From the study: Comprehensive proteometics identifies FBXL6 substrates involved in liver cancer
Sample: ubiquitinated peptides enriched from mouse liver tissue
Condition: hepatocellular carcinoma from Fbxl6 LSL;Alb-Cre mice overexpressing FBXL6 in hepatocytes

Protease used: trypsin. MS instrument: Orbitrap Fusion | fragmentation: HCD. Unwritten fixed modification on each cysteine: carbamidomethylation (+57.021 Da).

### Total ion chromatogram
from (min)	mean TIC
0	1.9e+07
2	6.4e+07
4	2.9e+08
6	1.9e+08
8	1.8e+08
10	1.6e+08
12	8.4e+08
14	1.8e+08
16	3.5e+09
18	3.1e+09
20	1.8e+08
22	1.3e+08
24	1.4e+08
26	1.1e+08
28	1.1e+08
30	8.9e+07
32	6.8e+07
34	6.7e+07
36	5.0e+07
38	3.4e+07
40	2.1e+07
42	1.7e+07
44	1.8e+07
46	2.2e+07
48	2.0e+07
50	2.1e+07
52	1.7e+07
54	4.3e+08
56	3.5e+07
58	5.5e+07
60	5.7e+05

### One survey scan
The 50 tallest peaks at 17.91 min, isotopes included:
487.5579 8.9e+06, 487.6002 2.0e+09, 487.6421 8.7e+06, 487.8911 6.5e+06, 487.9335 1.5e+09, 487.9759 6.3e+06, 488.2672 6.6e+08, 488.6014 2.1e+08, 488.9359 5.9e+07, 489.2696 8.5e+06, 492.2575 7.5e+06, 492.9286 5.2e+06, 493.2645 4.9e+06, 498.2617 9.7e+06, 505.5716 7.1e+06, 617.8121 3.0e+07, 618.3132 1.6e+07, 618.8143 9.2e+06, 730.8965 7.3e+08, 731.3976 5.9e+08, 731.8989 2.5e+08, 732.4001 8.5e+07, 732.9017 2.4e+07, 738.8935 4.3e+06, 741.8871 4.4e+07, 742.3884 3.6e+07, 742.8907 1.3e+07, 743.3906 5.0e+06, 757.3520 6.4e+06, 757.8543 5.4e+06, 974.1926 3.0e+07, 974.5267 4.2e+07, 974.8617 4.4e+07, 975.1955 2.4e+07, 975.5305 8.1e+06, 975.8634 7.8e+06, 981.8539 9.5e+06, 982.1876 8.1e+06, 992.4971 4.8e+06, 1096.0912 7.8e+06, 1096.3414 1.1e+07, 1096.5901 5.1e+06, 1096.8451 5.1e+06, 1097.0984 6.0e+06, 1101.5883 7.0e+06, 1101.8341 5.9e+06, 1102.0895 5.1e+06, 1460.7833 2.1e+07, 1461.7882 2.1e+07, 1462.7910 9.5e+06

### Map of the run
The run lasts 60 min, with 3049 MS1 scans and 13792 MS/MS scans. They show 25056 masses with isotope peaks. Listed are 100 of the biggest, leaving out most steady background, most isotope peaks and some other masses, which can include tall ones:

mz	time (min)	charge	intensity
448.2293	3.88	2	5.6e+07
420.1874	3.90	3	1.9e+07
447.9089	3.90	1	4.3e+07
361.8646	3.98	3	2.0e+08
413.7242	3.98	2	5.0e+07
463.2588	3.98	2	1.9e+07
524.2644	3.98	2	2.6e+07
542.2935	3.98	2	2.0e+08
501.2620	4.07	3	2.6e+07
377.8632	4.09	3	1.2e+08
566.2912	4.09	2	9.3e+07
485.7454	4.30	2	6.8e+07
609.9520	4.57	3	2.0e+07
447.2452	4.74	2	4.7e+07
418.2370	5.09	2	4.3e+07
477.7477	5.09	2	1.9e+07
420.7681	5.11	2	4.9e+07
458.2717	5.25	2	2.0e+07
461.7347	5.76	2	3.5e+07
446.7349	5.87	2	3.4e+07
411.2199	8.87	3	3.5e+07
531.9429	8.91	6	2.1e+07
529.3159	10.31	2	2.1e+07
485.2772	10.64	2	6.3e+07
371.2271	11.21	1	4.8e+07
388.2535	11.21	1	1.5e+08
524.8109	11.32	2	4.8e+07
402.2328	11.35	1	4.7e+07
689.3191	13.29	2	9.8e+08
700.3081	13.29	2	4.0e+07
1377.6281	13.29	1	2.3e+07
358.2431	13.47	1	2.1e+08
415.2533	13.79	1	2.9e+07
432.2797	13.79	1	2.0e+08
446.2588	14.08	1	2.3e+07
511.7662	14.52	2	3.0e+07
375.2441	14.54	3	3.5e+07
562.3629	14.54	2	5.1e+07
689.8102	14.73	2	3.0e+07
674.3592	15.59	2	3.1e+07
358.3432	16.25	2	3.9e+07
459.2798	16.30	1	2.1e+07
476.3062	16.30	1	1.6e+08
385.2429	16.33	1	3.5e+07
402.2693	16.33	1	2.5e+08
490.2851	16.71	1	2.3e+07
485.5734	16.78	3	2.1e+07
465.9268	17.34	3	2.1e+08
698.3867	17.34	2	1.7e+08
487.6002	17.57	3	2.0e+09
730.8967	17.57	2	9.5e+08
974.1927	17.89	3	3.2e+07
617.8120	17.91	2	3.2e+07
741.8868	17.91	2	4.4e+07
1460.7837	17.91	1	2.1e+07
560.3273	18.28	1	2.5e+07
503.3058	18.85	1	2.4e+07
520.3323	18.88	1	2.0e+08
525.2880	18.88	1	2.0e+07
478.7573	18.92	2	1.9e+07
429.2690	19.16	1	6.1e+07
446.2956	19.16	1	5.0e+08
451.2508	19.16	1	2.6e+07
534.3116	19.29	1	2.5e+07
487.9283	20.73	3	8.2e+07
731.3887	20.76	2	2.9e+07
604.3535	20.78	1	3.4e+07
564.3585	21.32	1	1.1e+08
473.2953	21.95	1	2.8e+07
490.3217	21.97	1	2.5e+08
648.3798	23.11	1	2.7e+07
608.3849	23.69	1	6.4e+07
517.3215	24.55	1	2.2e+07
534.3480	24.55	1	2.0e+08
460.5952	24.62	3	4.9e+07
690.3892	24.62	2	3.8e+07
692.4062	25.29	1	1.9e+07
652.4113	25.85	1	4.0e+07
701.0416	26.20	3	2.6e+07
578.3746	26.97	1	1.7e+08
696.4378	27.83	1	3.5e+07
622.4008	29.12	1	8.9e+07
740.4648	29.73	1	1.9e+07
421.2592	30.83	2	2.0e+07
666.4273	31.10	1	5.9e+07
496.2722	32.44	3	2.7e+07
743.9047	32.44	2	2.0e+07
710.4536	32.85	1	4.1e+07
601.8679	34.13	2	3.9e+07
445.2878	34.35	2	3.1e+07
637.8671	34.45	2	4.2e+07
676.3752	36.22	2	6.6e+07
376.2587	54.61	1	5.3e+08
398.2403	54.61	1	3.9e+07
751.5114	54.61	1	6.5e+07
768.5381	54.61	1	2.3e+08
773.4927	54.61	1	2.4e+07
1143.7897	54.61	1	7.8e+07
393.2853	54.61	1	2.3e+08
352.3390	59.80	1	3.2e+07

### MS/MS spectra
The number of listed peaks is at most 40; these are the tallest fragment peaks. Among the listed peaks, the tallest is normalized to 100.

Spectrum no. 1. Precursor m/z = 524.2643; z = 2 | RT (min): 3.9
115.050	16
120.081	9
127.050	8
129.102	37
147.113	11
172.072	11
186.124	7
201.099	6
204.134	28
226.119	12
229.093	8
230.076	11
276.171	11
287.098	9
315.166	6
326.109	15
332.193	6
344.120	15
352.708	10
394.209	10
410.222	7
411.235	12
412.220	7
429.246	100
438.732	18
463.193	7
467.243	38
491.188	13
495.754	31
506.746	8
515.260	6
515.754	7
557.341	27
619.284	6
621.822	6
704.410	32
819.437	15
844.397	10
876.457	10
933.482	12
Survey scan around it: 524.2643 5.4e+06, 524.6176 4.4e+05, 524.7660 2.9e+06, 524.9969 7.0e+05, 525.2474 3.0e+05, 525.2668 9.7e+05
Candidate: GGGGDFKPQGK [almost certain]
Ions assigned: 115.050 (b2), 120.081 (imm(F)), 129.102 (y1-H2O), 147.113 (y1), 172.072 (b3), 186.124 (y2-H2O), 201.099 (a4), 204.134 (y2), 226.119 (int. PQ), 229.093 (b4), 230.076 (int. GGD), 276.171 (int. FK), 287.098 (int. GGGD), 315.166 (y3-NH3), 326.109 (b5-H2O), 332.193 (y3), 344.120 (b5), 352.708 (y6²⁺), 410.222 (y7²⁺), 411.235 (y4-H2O), 412.220 (y4-NH3), 429.246 (y4), 438.732 (y8²⁺), 463.193 (a6), 467.243 (y9²⁺), 491.188 (b6), 495.754 (y10²⁺), 515.260 (parent-H2O²⁺), 515.754 (parent-NH3²⁺), 557.341 (y5), 619.284 (b7), 704.410 (y6), 819.437 (y7), 844.397 (b9), 876.457 (y8), 933.482 (y9)

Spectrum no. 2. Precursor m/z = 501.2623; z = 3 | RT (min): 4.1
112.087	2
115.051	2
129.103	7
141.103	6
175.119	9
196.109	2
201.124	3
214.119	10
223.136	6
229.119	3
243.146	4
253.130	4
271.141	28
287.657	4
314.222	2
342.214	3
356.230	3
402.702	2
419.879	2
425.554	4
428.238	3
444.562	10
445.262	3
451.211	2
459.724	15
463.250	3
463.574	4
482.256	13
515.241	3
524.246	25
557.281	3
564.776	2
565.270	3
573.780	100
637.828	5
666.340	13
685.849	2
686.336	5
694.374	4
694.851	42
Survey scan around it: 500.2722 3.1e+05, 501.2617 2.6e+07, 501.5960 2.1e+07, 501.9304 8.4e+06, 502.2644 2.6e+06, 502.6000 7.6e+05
Candidate: IK(+114.04)VENTEENRR [almost certain]
Ions assigned: 112.087 (imm(R-NH3)), 175.119 (y1), 201.124 (int. VE-CO), 223.136 (y3²⁺), 229.119 (int. VE), 287.657 (y4²⁺), 314.222 (int. K(+114.04)V-CO), 342.214 (int. K(+114.04)V), 356.230 (b2), 402.702 (y6²⁺), 428.238 (y3-NH3), 445.262 (y3), 451.211 (y7-NH3²⁺), 459.724 (y7²⁺), 515.241 (y8-H2O²⁺), 524.246 (y8²⁺), 557.281 (y4-NH3), 564.776 (y9-H2O²⁺), 565.270 (y9-NH3²⁺), 573.780 (y9²⁺), 685.849 (y10-H2O²⁺), 686.336 (y10-NH3²⁺), 694.851 (y10²⁺)

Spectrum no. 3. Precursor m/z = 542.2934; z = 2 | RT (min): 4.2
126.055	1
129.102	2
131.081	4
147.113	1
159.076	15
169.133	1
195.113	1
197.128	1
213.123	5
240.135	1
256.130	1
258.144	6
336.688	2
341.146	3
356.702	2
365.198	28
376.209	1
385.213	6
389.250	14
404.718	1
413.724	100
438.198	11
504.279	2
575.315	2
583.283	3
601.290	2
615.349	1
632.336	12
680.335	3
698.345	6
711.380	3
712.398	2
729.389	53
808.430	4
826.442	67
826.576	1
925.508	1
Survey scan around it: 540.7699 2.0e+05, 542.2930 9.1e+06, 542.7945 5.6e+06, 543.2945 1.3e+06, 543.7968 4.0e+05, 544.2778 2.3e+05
Candidate: SAVPPGADK(+114.04)K [almost certain]
Ions assigned: 129.102 (y1-H2O), 131.081 (a2), 147.113 (y1), 159.076 (b2), 169.133 (int. VP-CO), 195.113 (int. PP), 197.128 (int. VP), 240.135 (b3-H2O), 258.144 (b3), 341.146 (int. PGAD), 365.198 (y6²⁺), 389.250 (y2), 404.718 (y7-H2O²⁺), 413.724 (y7²⁺), 438.198 (int. PPGAD), 504.279 (y3), 575.315 (y4), 583.283 (int. PGADK(+114.04)), 632.336 (y5), 680.335 (int. PPGADK(+114.04)), 711.380 (y6-H2O), 729.389 (y6), 808.430 (y7-H2O), 826.442 (y7), 925.508 (y8)

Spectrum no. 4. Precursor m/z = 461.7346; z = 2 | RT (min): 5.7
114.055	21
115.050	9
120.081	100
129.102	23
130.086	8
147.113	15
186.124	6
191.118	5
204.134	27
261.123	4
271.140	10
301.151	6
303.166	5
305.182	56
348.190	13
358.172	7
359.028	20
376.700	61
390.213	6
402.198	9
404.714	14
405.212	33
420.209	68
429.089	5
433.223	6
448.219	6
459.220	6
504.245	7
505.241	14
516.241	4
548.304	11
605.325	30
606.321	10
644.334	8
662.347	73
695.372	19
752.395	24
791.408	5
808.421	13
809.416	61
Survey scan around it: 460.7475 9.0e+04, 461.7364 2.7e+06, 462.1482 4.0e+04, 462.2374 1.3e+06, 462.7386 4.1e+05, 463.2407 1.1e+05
Candidate: (+42.01)-AFK(+114.04)DTGK [almost certain]
Ions assigned: 114.055 (b1), 120.081 (imm(F)), 129.102 (y1-H2O), 130.086 (y1-NH3), 147.113 (y1), 186.124 (y2-H2O), 204.134 (y2), 261.123 (b2), 305.182 (y3), 358.172 (int. K(+114.04)D), 390.213 (int. FK(+114.04)), 402.198 (y4-H2O), 405.212 (y6²⁺), 420.209 (y4), 459.220 (int. K(+114.04)DT), 505.241 (int. FK(+114.04)D), 516.241 (int. K(+114.04)DTG), 644.334 (y5-H2O), 662.347 (y5), 791.408 (y6-H2O), 809.416 (y6)

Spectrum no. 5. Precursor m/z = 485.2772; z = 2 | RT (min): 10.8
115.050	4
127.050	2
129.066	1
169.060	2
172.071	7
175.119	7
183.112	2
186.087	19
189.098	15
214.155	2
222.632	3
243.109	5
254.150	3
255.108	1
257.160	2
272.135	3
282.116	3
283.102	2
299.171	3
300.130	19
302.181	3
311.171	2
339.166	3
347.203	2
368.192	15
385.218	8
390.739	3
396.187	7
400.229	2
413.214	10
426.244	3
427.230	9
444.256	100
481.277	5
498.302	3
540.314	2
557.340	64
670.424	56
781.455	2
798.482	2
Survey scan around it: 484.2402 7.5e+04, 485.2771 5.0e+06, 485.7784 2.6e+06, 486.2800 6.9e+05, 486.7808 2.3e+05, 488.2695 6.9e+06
Candidate: GGGQIIPTAR [almost certain]
Ions assigned: 115.050 (b2), 172.071 (b3), 175.119 (y1), 186.087 (int. GQ), 243.109 (int. GGQ), 272.135 (a4), 282.116 (b4-H2O), 283.102 (b4-NH3), 299.171 (int. GQI), 300.130 (b4), 347.203 (y3), 385.218 (a5), 390.739 (y7-H2O²⁺), 396.187 (b5-NH3), 413.214 (b5), 426.244 (y4-H2O), 427.230 (y4-NH3), 444.256 (y4), 540.314 (y5-NH3), 557.340 (y5), 670.424 (y6), 781.455 (y7-NH3), 798.482 (y7)

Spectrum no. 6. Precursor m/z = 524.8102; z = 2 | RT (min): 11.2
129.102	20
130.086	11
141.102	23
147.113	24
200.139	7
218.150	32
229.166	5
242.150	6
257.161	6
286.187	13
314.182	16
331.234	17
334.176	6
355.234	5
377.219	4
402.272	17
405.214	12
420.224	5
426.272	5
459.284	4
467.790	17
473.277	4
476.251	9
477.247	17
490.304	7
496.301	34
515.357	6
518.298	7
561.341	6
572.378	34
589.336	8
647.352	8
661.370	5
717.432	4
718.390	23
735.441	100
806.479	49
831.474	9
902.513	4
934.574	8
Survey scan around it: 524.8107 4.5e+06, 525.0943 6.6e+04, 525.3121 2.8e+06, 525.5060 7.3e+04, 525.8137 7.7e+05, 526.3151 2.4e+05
Candidate: K(+114.04)AYGLALAK [almost certain]
Ions assigned: 129.102 (y1-H2O), 130.086 (y1-NH3), 147.113 (y1), 200.139 (y2-H2O), 218.150 (y2), 242.150 (int. GLA), 286.187 (a2), 314.182 (b2), 331.234 (y3), 334.176 (int. YGL), 355.234 (int. GLAL), 402.272 (y4), 405.214 (int. AYGL), 477.247 (b3), 515.357 (y5), 572.378 (y6), 647.352 (b5), 718.390 (b6), 735.441 (y7), 806.479 (y8), 831.474 (b7), 902.513 (b8)

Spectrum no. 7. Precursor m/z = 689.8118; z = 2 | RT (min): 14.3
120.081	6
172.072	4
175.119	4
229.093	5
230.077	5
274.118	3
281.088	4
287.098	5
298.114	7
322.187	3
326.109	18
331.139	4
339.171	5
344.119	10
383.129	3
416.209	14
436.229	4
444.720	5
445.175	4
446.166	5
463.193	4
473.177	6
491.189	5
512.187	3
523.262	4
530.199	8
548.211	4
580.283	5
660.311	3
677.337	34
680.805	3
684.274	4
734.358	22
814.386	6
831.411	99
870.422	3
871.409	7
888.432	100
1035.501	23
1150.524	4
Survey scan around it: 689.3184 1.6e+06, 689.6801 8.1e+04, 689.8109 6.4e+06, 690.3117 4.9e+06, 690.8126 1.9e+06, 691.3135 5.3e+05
Candidate: GGGGN(+0.98)FGPGPGSNFR [almost certain]
Ions assigned: 120.081 (imm(F)), 172.072 (b3), 175.119 (y1), 229.093 (b4), 230.077 (int. GGN(+0.98)), 287.098 (int. GGGN(+0.98)), 322.187 (y2), 326.109 (b5-H2O), 344.119 (b5), 416.209 (y8²⁺), 436.229 (y3), 444.720 (y9²⁺), 463.193 (a6), 473.177 (b6-H2O), 491.189 (b6), 523.262 (y4), 530.199 (b7-H2O), 548.211 (b7), 580.283 (y5), 660.311 (y6-NH3), 677.337 (y6), 680.805 (parent-H2O²⁺), 684.274 (b9-H2O), 734.358 (y7), 814.386 (y8-NH3), 831.411 (y8), 870.422 (y9-H2O), 871.409 (y9-NH3), 888.432 (y9), 1035.501 (y10), 1150.524 (y11)

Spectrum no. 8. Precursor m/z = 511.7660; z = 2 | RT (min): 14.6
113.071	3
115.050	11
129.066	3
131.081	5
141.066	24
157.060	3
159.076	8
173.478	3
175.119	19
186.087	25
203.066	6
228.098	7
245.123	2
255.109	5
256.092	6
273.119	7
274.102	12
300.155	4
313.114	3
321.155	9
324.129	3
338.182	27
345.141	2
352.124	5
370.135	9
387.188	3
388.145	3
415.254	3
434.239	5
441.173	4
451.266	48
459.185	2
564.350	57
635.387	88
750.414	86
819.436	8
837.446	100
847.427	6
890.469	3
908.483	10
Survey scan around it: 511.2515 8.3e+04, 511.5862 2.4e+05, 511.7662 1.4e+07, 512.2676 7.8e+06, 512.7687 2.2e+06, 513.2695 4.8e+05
Candidate: GGASDALLYR [almost certain]
Ions assigned: 115.050 (b2), 129.066 (int. GA), 131.081 (int. AS-CO), 141.066 (int. AS-H2O), 159.076 (int. AS), 175.119 (y1), 186.087 (b3), 203.066 (int. SD), 245.123 (a4), 255.109 (b4-H2O), 256.092 (int. ASD-H2O), 273.119 (b4), 274.102 (int. ASD), 300.155 (int. DAL), 321.155 (y2-NH3), 338.182 (y2), 345.141 (int. ASDA), 370.135 (b5-H2O), 387.188 (int. SDAL), 388.145 (b5), 434.239 (y3-NH3), 441.173 (b6-H2O), 451.266 (y3), 459.185 (b6), 564.350 (y4), 635.387 (y5), 750.414 (y6), 819.436 (y7-H2O), 837.446 (y7), 890.469 (y8-H2O), 908.483 (y8)

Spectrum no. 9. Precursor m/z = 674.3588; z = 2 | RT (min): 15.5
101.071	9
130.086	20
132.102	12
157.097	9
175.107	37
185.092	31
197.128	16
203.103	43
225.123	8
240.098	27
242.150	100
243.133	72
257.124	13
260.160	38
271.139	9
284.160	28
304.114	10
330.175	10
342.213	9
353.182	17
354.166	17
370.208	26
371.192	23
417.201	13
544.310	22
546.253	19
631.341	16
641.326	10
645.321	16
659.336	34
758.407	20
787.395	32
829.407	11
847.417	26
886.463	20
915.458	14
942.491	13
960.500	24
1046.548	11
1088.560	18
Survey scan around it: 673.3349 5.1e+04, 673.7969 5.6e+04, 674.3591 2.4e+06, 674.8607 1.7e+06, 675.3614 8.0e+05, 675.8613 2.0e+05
Candidate: TTVK(+114.04)SSELQQL [almost certain]
Ions assigned: 101.071 (imm(Q)), 132.102 (y1), 175.107 (a2), 185.092 (b2-H2O), 203.103 (b2), 242.150 (y2-H2O), 243.133 (y2-NH3), 257.124 (int. QQ), 260.160 (y2), 284.160 (b3-H2O), 304.114 (int. SSE), 330.175 (int. K(+114.04)S), 342.213 (int. VK(+114.04)), 370.208 (y3-H2O), 371.192 (y3-NH3), 417.201 (int. SSEL), 544.310 (b4), 546.253 (int. K(+114.04)SSE), 631.341 (b5), 829.407 (b7-H2O), 847.417 (b7), 942.491 (b8-H2O), 960.500 (b8), 1046.548 (y8), 1088.560 (b9)

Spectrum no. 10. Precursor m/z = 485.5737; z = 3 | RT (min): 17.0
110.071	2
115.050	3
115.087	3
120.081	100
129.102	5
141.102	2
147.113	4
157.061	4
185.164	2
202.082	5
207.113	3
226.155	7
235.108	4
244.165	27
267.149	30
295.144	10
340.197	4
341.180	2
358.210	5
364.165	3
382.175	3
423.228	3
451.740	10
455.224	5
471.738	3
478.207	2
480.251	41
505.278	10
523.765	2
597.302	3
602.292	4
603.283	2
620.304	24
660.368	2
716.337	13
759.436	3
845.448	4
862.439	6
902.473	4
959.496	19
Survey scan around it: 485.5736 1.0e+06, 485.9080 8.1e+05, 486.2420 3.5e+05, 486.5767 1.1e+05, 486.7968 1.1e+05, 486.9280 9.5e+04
Candidate: FFSNPK(+114.04)DFNPK [almost certain]
Ions assigned: 120.081 (imm(F)), 129.102 (y1-H2O), 147.113 (y1), 202.082 (int. SN), 207.113 (int. FS-CO), 226.155 (y2-H2O), 235.108 (int. FS), 244.165 (y2), 267.149 (a2), 295.144 (b2), 340.197 (y3-H2O), 341.180 (y3-NH3), 358.210 (y3), 364.165 (b3-H2O), 382.175 (b3), 455.224 (int. PK(+114.04)D), 471.738 (y7-NH3²⁺), 478.207 (b4-H2O), 480.251 (y7²⁺), 505.278 (y4), 602.292 (y5-H2O), 603.283 (y5-NH3), 620.304 (y5), 716.337 (int. PK(+114.04)DFN), 862.439 (y6), 959.496 (y7)

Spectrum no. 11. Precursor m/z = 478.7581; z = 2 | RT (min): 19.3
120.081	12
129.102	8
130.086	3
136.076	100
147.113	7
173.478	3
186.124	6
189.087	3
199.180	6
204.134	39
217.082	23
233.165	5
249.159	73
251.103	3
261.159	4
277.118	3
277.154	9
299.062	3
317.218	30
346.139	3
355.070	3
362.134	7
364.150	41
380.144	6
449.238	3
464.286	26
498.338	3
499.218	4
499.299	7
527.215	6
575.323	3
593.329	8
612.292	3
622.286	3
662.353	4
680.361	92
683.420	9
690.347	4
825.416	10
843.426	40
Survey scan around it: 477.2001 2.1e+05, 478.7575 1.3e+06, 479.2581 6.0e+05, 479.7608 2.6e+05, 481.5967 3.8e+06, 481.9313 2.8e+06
Candidate: LYSEFLGK [almost certain]
Ions assigned: 120.081 (imm(F)), 129.102 (y1-H2O), 130.086 (y1-NH3), 136.076 (imm(Y)), 147.113 (y1), 186.124 (y2-H2O), 189.087 (int. SE-CO), 204.134 (y2), 217.082 (int. SE), 233.165 (int. FL-CO), 249.159 (a2), 251.103 (int. YS), 261.159 (int. FL), 277.118 (int. EF), 277.154 (b2), 317.218 (y3), 346.139 (int. SEF-H2O), 362.134 (int. YSE-H2O), 364.150 (int. SEF), 380.144 (int. YSE), 464.286 (y4), 527.215 (int. YSEF), 575.323 (y5-H2O), 593.329 (y5), 622.286 (b5-H2O), 662.353 (y6-H2O), 680.361 (y6), 825.416 (y7-H2O), 843.426 (y7)

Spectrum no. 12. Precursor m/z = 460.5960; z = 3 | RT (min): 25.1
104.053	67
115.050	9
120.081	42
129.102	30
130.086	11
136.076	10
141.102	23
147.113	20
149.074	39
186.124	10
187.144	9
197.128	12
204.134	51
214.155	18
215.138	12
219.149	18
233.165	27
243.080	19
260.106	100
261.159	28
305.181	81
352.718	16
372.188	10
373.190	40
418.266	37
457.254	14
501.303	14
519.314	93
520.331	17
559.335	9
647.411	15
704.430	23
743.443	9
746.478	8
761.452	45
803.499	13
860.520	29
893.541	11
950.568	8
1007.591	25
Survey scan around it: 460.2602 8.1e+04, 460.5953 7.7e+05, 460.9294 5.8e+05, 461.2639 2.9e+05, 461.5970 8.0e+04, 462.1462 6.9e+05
Candidate: MQIFVK(+114.04)TLTGK [almost certain]
Ions assigned: 104.053 (imm(M)), 120.081 (imm(F)), 129.102 (y1-H2O), 130.086 (y1-NH3), 147.113 (y1), 186.124 (y2-H2O), 187.144 (int. TL-CO), 197.128 (int. TL-H2O), 204.134 (y2), 215.138 (int. TL), 233.165 (int. IF-CO), 243.080 (b2-NH3), 260.106 (b2), 261.159 (int. IF), 305.181 (y3), 373.190 (b3), 418.266 (y4), 501.303 (y5-H2O), 519.314 (y5), 743.443 (y6-H2O), 761.452 (y6), 860.520 (y7), 1007.591 (y8)

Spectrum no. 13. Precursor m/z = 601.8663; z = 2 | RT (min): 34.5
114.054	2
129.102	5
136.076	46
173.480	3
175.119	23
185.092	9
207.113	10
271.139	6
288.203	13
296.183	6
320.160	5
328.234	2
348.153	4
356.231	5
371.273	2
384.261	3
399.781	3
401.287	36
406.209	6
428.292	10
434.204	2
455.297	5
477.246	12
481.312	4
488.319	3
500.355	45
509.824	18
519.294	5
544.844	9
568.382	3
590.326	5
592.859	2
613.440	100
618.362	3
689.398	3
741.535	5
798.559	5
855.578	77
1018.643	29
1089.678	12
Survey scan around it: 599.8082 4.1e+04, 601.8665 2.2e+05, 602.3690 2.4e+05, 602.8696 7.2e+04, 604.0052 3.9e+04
Candidate: (+42.01)-AAYK(+114.04)LVLIR [almost certain]
Ions assigned: 114.054 (b1), 136.076 (imm(Y)), 175.119 (y1), 185.092 (b2), 288.203 (y2), 320.160 (a3), 328.234 (int. K(+114.04)L-CO), 348.153 (b3), 356.231 (int. K(+114.04)L), 384.261 (y3-NH3), 401.287 (y3), 406.209 (int. YK(+114.04)), 428.292 (y6²⁺), 455.297 (int. K(+114.04)LV), 477.246 (int. AYK(+114.04)), 500.355 (y4), 509.824 (y7²⁺), 519.294 (int. YK(+114.04)L), 568.382 (int. K(+114.04)LVL), 590.326 (int. AYK(+114.04)L), 592.859 (parent-H2O²⁺), 613.440 (y5), 618.362 (int. YK(+114.04)LV), 855.578 (y6), 1018.643 (y7), 1089.678 (y8)

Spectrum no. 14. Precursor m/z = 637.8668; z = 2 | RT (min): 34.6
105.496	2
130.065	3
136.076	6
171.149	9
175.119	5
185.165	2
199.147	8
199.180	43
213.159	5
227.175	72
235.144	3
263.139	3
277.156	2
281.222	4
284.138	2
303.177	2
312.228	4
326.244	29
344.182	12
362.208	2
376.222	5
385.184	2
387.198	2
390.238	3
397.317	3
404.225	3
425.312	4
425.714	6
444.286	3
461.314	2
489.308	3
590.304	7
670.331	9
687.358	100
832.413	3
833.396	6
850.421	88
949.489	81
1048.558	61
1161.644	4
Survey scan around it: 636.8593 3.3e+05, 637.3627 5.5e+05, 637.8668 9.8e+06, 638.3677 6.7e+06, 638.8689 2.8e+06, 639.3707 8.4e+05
Candidate: LLVVYPWTQR [almost certain]
Ions assigned: 136.076 (imm(Y)), 175.119 (y1), 185.165 (int. LV-CO), 199.180 (a2), 213.159 (int. LV), 227.175 (b2), 235.144 (int. VY-CO), 263.139 (int. VY), 284.138 (int. PW), 303.177 (y2), 312.228 (int. LVV), 326.244 (b3), 344.182 (y5²⁺), 362.208 (int. VVY), 385.184 (int. PWT), 387.198 (y3-NH3), 397.317 (a4), 404.225 (y3), 425.312 (b4), 425.714 (y6²⁺), 590.304 (y4), 670.331 (y5-NH3), 687.358 (y5), 832.413 (y6-H2O), 833.396 (y6-NH3), 850.421 (y6), 949.489 (y7), 1048.558 (y8), 1161.644 (y9)

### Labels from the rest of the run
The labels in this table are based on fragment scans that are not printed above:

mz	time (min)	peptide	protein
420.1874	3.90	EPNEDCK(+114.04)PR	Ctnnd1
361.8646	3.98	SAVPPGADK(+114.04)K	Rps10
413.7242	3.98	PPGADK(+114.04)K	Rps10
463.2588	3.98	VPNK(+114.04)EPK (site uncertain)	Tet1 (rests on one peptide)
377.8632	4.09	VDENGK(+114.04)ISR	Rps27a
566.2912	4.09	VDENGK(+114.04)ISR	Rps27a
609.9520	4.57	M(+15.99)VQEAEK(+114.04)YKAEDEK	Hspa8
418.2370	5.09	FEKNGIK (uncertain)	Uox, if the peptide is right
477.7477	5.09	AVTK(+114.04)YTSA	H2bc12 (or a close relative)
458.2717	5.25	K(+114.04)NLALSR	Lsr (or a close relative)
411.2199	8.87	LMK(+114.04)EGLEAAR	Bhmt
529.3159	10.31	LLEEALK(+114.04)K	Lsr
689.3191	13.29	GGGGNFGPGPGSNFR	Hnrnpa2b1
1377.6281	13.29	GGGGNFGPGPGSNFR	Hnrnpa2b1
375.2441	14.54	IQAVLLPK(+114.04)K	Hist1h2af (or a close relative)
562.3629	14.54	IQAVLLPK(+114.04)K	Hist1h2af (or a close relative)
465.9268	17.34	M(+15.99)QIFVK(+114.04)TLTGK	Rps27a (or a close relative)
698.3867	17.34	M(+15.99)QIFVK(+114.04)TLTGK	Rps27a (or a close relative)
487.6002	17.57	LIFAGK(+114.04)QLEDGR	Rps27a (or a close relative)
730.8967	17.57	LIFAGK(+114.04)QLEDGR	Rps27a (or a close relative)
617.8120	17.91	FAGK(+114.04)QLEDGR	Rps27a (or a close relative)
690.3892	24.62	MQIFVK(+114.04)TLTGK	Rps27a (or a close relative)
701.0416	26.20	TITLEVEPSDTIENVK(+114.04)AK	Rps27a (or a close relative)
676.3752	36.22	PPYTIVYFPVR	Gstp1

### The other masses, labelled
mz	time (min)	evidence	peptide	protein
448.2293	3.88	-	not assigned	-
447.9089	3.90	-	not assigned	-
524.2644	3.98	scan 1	GGGGDFKPQGK	Ncl
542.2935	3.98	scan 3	SAVPPGADK(+114.04)K	Rps10
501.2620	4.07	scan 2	IK(+114.04)VENTEENRR	Aldob
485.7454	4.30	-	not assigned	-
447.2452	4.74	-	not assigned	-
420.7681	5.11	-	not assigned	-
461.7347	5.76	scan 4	(+42.01)-AFK(+114.04)DTGK	Rps20
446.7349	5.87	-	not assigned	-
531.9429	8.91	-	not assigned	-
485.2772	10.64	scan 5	GGGQIIPTAR	Eef2 (or a close relative)
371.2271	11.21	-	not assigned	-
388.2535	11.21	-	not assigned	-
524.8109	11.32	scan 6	K(+114.04)AYGLALAK	Tkt
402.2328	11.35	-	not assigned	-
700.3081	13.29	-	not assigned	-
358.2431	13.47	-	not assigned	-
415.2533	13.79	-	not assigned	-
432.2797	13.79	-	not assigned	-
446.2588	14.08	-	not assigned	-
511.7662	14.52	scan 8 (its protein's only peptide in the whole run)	GGASDALLYR	Cox7a2 (rests on one peptide)
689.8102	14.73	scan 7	GGGGN(+0.98)FGPGPGSNFR	Hnrnpa2b1
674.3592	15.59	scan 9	TTVK(+114.04)SSELQQL	Slco2b1
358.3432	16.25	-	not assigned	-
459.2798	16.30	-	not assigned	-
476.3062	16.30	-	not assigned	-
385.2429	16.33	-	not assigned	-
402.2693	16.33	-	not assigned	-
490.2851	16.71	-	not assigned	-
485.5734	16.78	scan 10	FFSNPK(+114.04)DFNPK	Cyp2a4 (or a close relative)
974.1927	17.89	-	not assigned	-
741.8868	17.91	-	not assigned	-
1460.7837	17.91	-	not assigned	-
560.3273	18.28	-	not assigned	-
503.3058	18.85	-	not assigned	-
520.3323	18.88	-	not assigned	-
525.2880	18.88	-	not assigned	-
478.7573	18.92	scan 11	LYSEFLGK	Gstm1 (or a close relative)
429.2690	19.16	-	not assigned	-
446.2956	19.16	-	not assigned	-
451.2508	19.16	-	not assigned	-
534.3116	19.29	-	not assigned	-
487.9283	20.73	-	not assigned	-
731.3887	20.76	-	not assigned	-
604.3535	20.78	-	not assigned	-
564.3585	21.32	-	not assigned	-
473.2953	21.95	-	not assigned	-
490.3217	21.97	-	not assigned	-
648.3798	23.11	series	likely a PEG-type polymer or detergent, one of a series with steps of C2H4O	-
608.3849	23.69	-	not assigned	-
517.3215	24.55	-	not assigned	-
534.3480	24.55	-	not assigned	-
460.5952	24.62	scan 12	MQIFVK(+114.04)TLTGK	Rps27a (or a close relative)
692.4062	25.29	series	likely a PEG-type polymer or detergent, one of a series with steps of C2H4O	-
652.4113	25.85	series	likely a PEG-type polymer or detergent, one of a series with steps of C2H4O	-
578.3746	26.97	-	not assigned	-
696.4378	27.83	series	likely a PEG-type polymer or detergent, one of a series with steps of C2H4O	-
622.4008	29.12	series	likely a PEG-type polymer or detergent, one of a series with steps of C2H4O	-
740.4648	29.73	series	likely a PEG-type polymer or detergent, one of a series with steps of C2H4O	-
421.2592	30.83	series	likely a PEG-type polymer or detergent, one of a series with steps of C2H4O	-
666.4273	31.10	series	likely a PEG-type polymer or detergent, one of a series with steps of C2H4O	-
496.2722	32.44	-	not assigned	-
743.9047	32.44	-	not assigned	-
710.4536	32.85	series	likely a PEG-type polymer or detergent, one of a series with steps of C2H4O	-
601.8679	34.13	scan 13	(+42.01)-AAYK(+114.04)LVLIR	Pgam1
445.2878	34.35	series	likely a PEG-type polymer or detergent, one of a series with steps of C2H4O	-
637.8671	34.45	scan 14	LLVVYPWTQR	Hbb-bs (or a close relative)
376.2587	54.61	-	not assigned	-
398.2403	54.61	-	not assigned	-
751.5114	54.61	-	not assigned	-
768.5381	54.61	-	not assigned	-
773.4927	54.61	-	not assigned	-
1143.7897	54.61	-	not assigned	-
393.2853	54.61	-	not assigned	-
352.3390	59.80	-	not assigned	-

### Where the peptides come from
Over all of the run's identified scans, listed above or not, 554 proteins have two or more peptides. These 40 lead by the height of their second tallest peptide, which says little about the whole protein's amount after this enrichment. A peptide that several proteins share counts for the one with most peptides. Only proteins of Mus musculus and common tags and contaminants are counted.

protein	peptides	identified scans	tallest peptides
Ubiquitin-ribosomal protein eS31 fusion protein (Rps27a, P62983)	27	421	2.0e+09 2.1e+08 1.2e+08
Small ribosomal subunit protein eS10 (Rps10, P63325)	7	13	2.0e+08 5.0e+07 1.1e+07
Heat shock cognate 71 kDa protein (Hspa8, P63017)	29	56	2.0e+07 2.0e+07 1.1e+07
Lipolysis-stimulated lipoprotein receptor (Lsr, Q99KG5)	4	6	2.1e+07 2.0e+07 1.1e+06
Glutathione S-transferase Mu 1 (Gstm1, P10649)	28	80	2.7e+07 1.9e+07 1.7e+07
Hemoglobin subunit alpha (Hba, P01942)	7	23	1.9e+07 1.9e+07 1.7e+07
Glutathione S-transferase P 1 (Gstp1, P19157)	16	69	6.6e+07 1.7e+07 1.1e+07
Glutathione S-transferase A3 (Gsta3, P30115)	15	29	1.6e+07 1.4e+07 3.7e+06
Histone H2A type 1-F (Hist1h2af, Q8CGP5)	12	16	5.1e+07 1.4e+07 8.7e+06
Actin, cytoplasmic 2 (Actg1, P63260) (or a close relative)	16	34	1.8e+07 1.3e+07 9.2e+06
Small ribosomal subunit protein uS10 (Rps20, P60867)	4	12	3.5e+07 1.3e+07 5.2e+05
Cytochrome P450 2A4 (Cyp2a4, P15392)	27	88	2.1e+07 1.1e+07 6.9e+06
Beta-globin (Hbb-bs, A8DUK4)	14	52	4.2e+07 1.1e+07 8.5e+06
Solute carrier organic anion transporter family member 2B1 (Slco2b1, Q8BXB6)	9	19	3.1e+07 1.1e+07 9.7e+06
Small ribosomal subunit protein uS9 (Rps16, P14131)	3	6	1.0e+07 9.3e+06 3.2e+05
Heterogeneous nuclear ribonucleoproteins A2/B1 (Hnrnpa2b1, O88569)	11	155	9.8e+08 9.2e+06 4.8e+06
L-lactate dehydrogenase A chain (Ldha, P06151)	8	24	8.6e+06 8.5e+06 8.3e+05
Gap junction beta-1 protein (Gjb1, P28230)	6	13	9.6e+06 8.3e+06 2.9e+06
Albumin (Alb, P07724)	29	39	9.6e+06 7.9e+06 5.1e+06
Fructose-bisphosphate aldolase B (Aldob, Q91Y97)	25	37	2.6e+07 7.4e+06 5.3e+06
Calreticulin (Calr, P14211)	10	13	7.4e+06 7.4e+06 2.9e+06
Moesin (Msn, P26041)	7	16	9.6e+06 7.2e+06 5.0e+06
Histone H2B type 1-C/E/G (H2bc4, Q6ZWY9) (or a close relative)	12	21	8.0e+06 6.7e+06 6.2e+06
Monocarboxylate transporter 1 (Slc16a1, P53986)	8	16	1.3e+07 5.9e+06 5.7e+06
Ubiquitin-conjugating enzyme E2 N (Ube2n, P61089)	4	11	1.7e+07 5.3e+06 3.2e+06
Apolipoprotein L 9b (Apol9b, Q8C7I4)	5	7	5.0e+06 5.0e+06 1.4e+06
Glutathione S-transferase Mu 3 (Gstm3, P19639)	10	16	5.6e+06 4.9e+06 2.8e+06
Peroxiredoxin-1 (Prdx1, P35700)	15	33	5.7e+06 4.8e+06 2.8e+06
Serotransferrin (Tf, Q921I1)	18	20	9.3e+06 4.2e+06 9.2e+05
Transcriptional regulator protein Pur-beta (Purb, O35295)	2	5	1.0e+07 4.2e+06
Glycogen phosphorylase, liver form (Pygl, Q9ET01)	21	41	9.1e+06 4.0e+06 1.8e+06
Elongation factor 1-alpha 1 (Eef1a1, P10126)	18	29	9.5e+06 3.9e+06 3.9e+06
14-3-3 protein beta/alpha (Ywhab, Q9CQV8)	10	13	6.8e+06 3.9e+06 2.6e+06
14-3-3 protein zeta/delta (Ywhaz, P63101)	4	12	6.2e+06 3.9e+06 1.5e+06
Carboxylesterase 1D (Ces1d, Q8VCT4)	5	10	4.1e+06 3.7e+06 4.8e+05
Radixin (Rdx, P26043)	4	8	7.2e+06 3.7e+06 2.6e+06
Large ribosomal subunit protein eL19 (Rpl19, P84099)	3	5	1.0e+07 3.5e+06 1.2e+06
Transaldolase (Taldo1, Q93092)	9	15	7.7e+06 3.4e+06 1.6e+06
UTP--glucose-1-phosphate uridylyltransferase (Ugp2, Q91ZJ5)	9	11	8.0e+06 3.4e+06 2.3e+06
Gap junction beta-2 protein (Gjb2, Q00977)	6	10	3.8e+06 3.4e+06 2.4e+06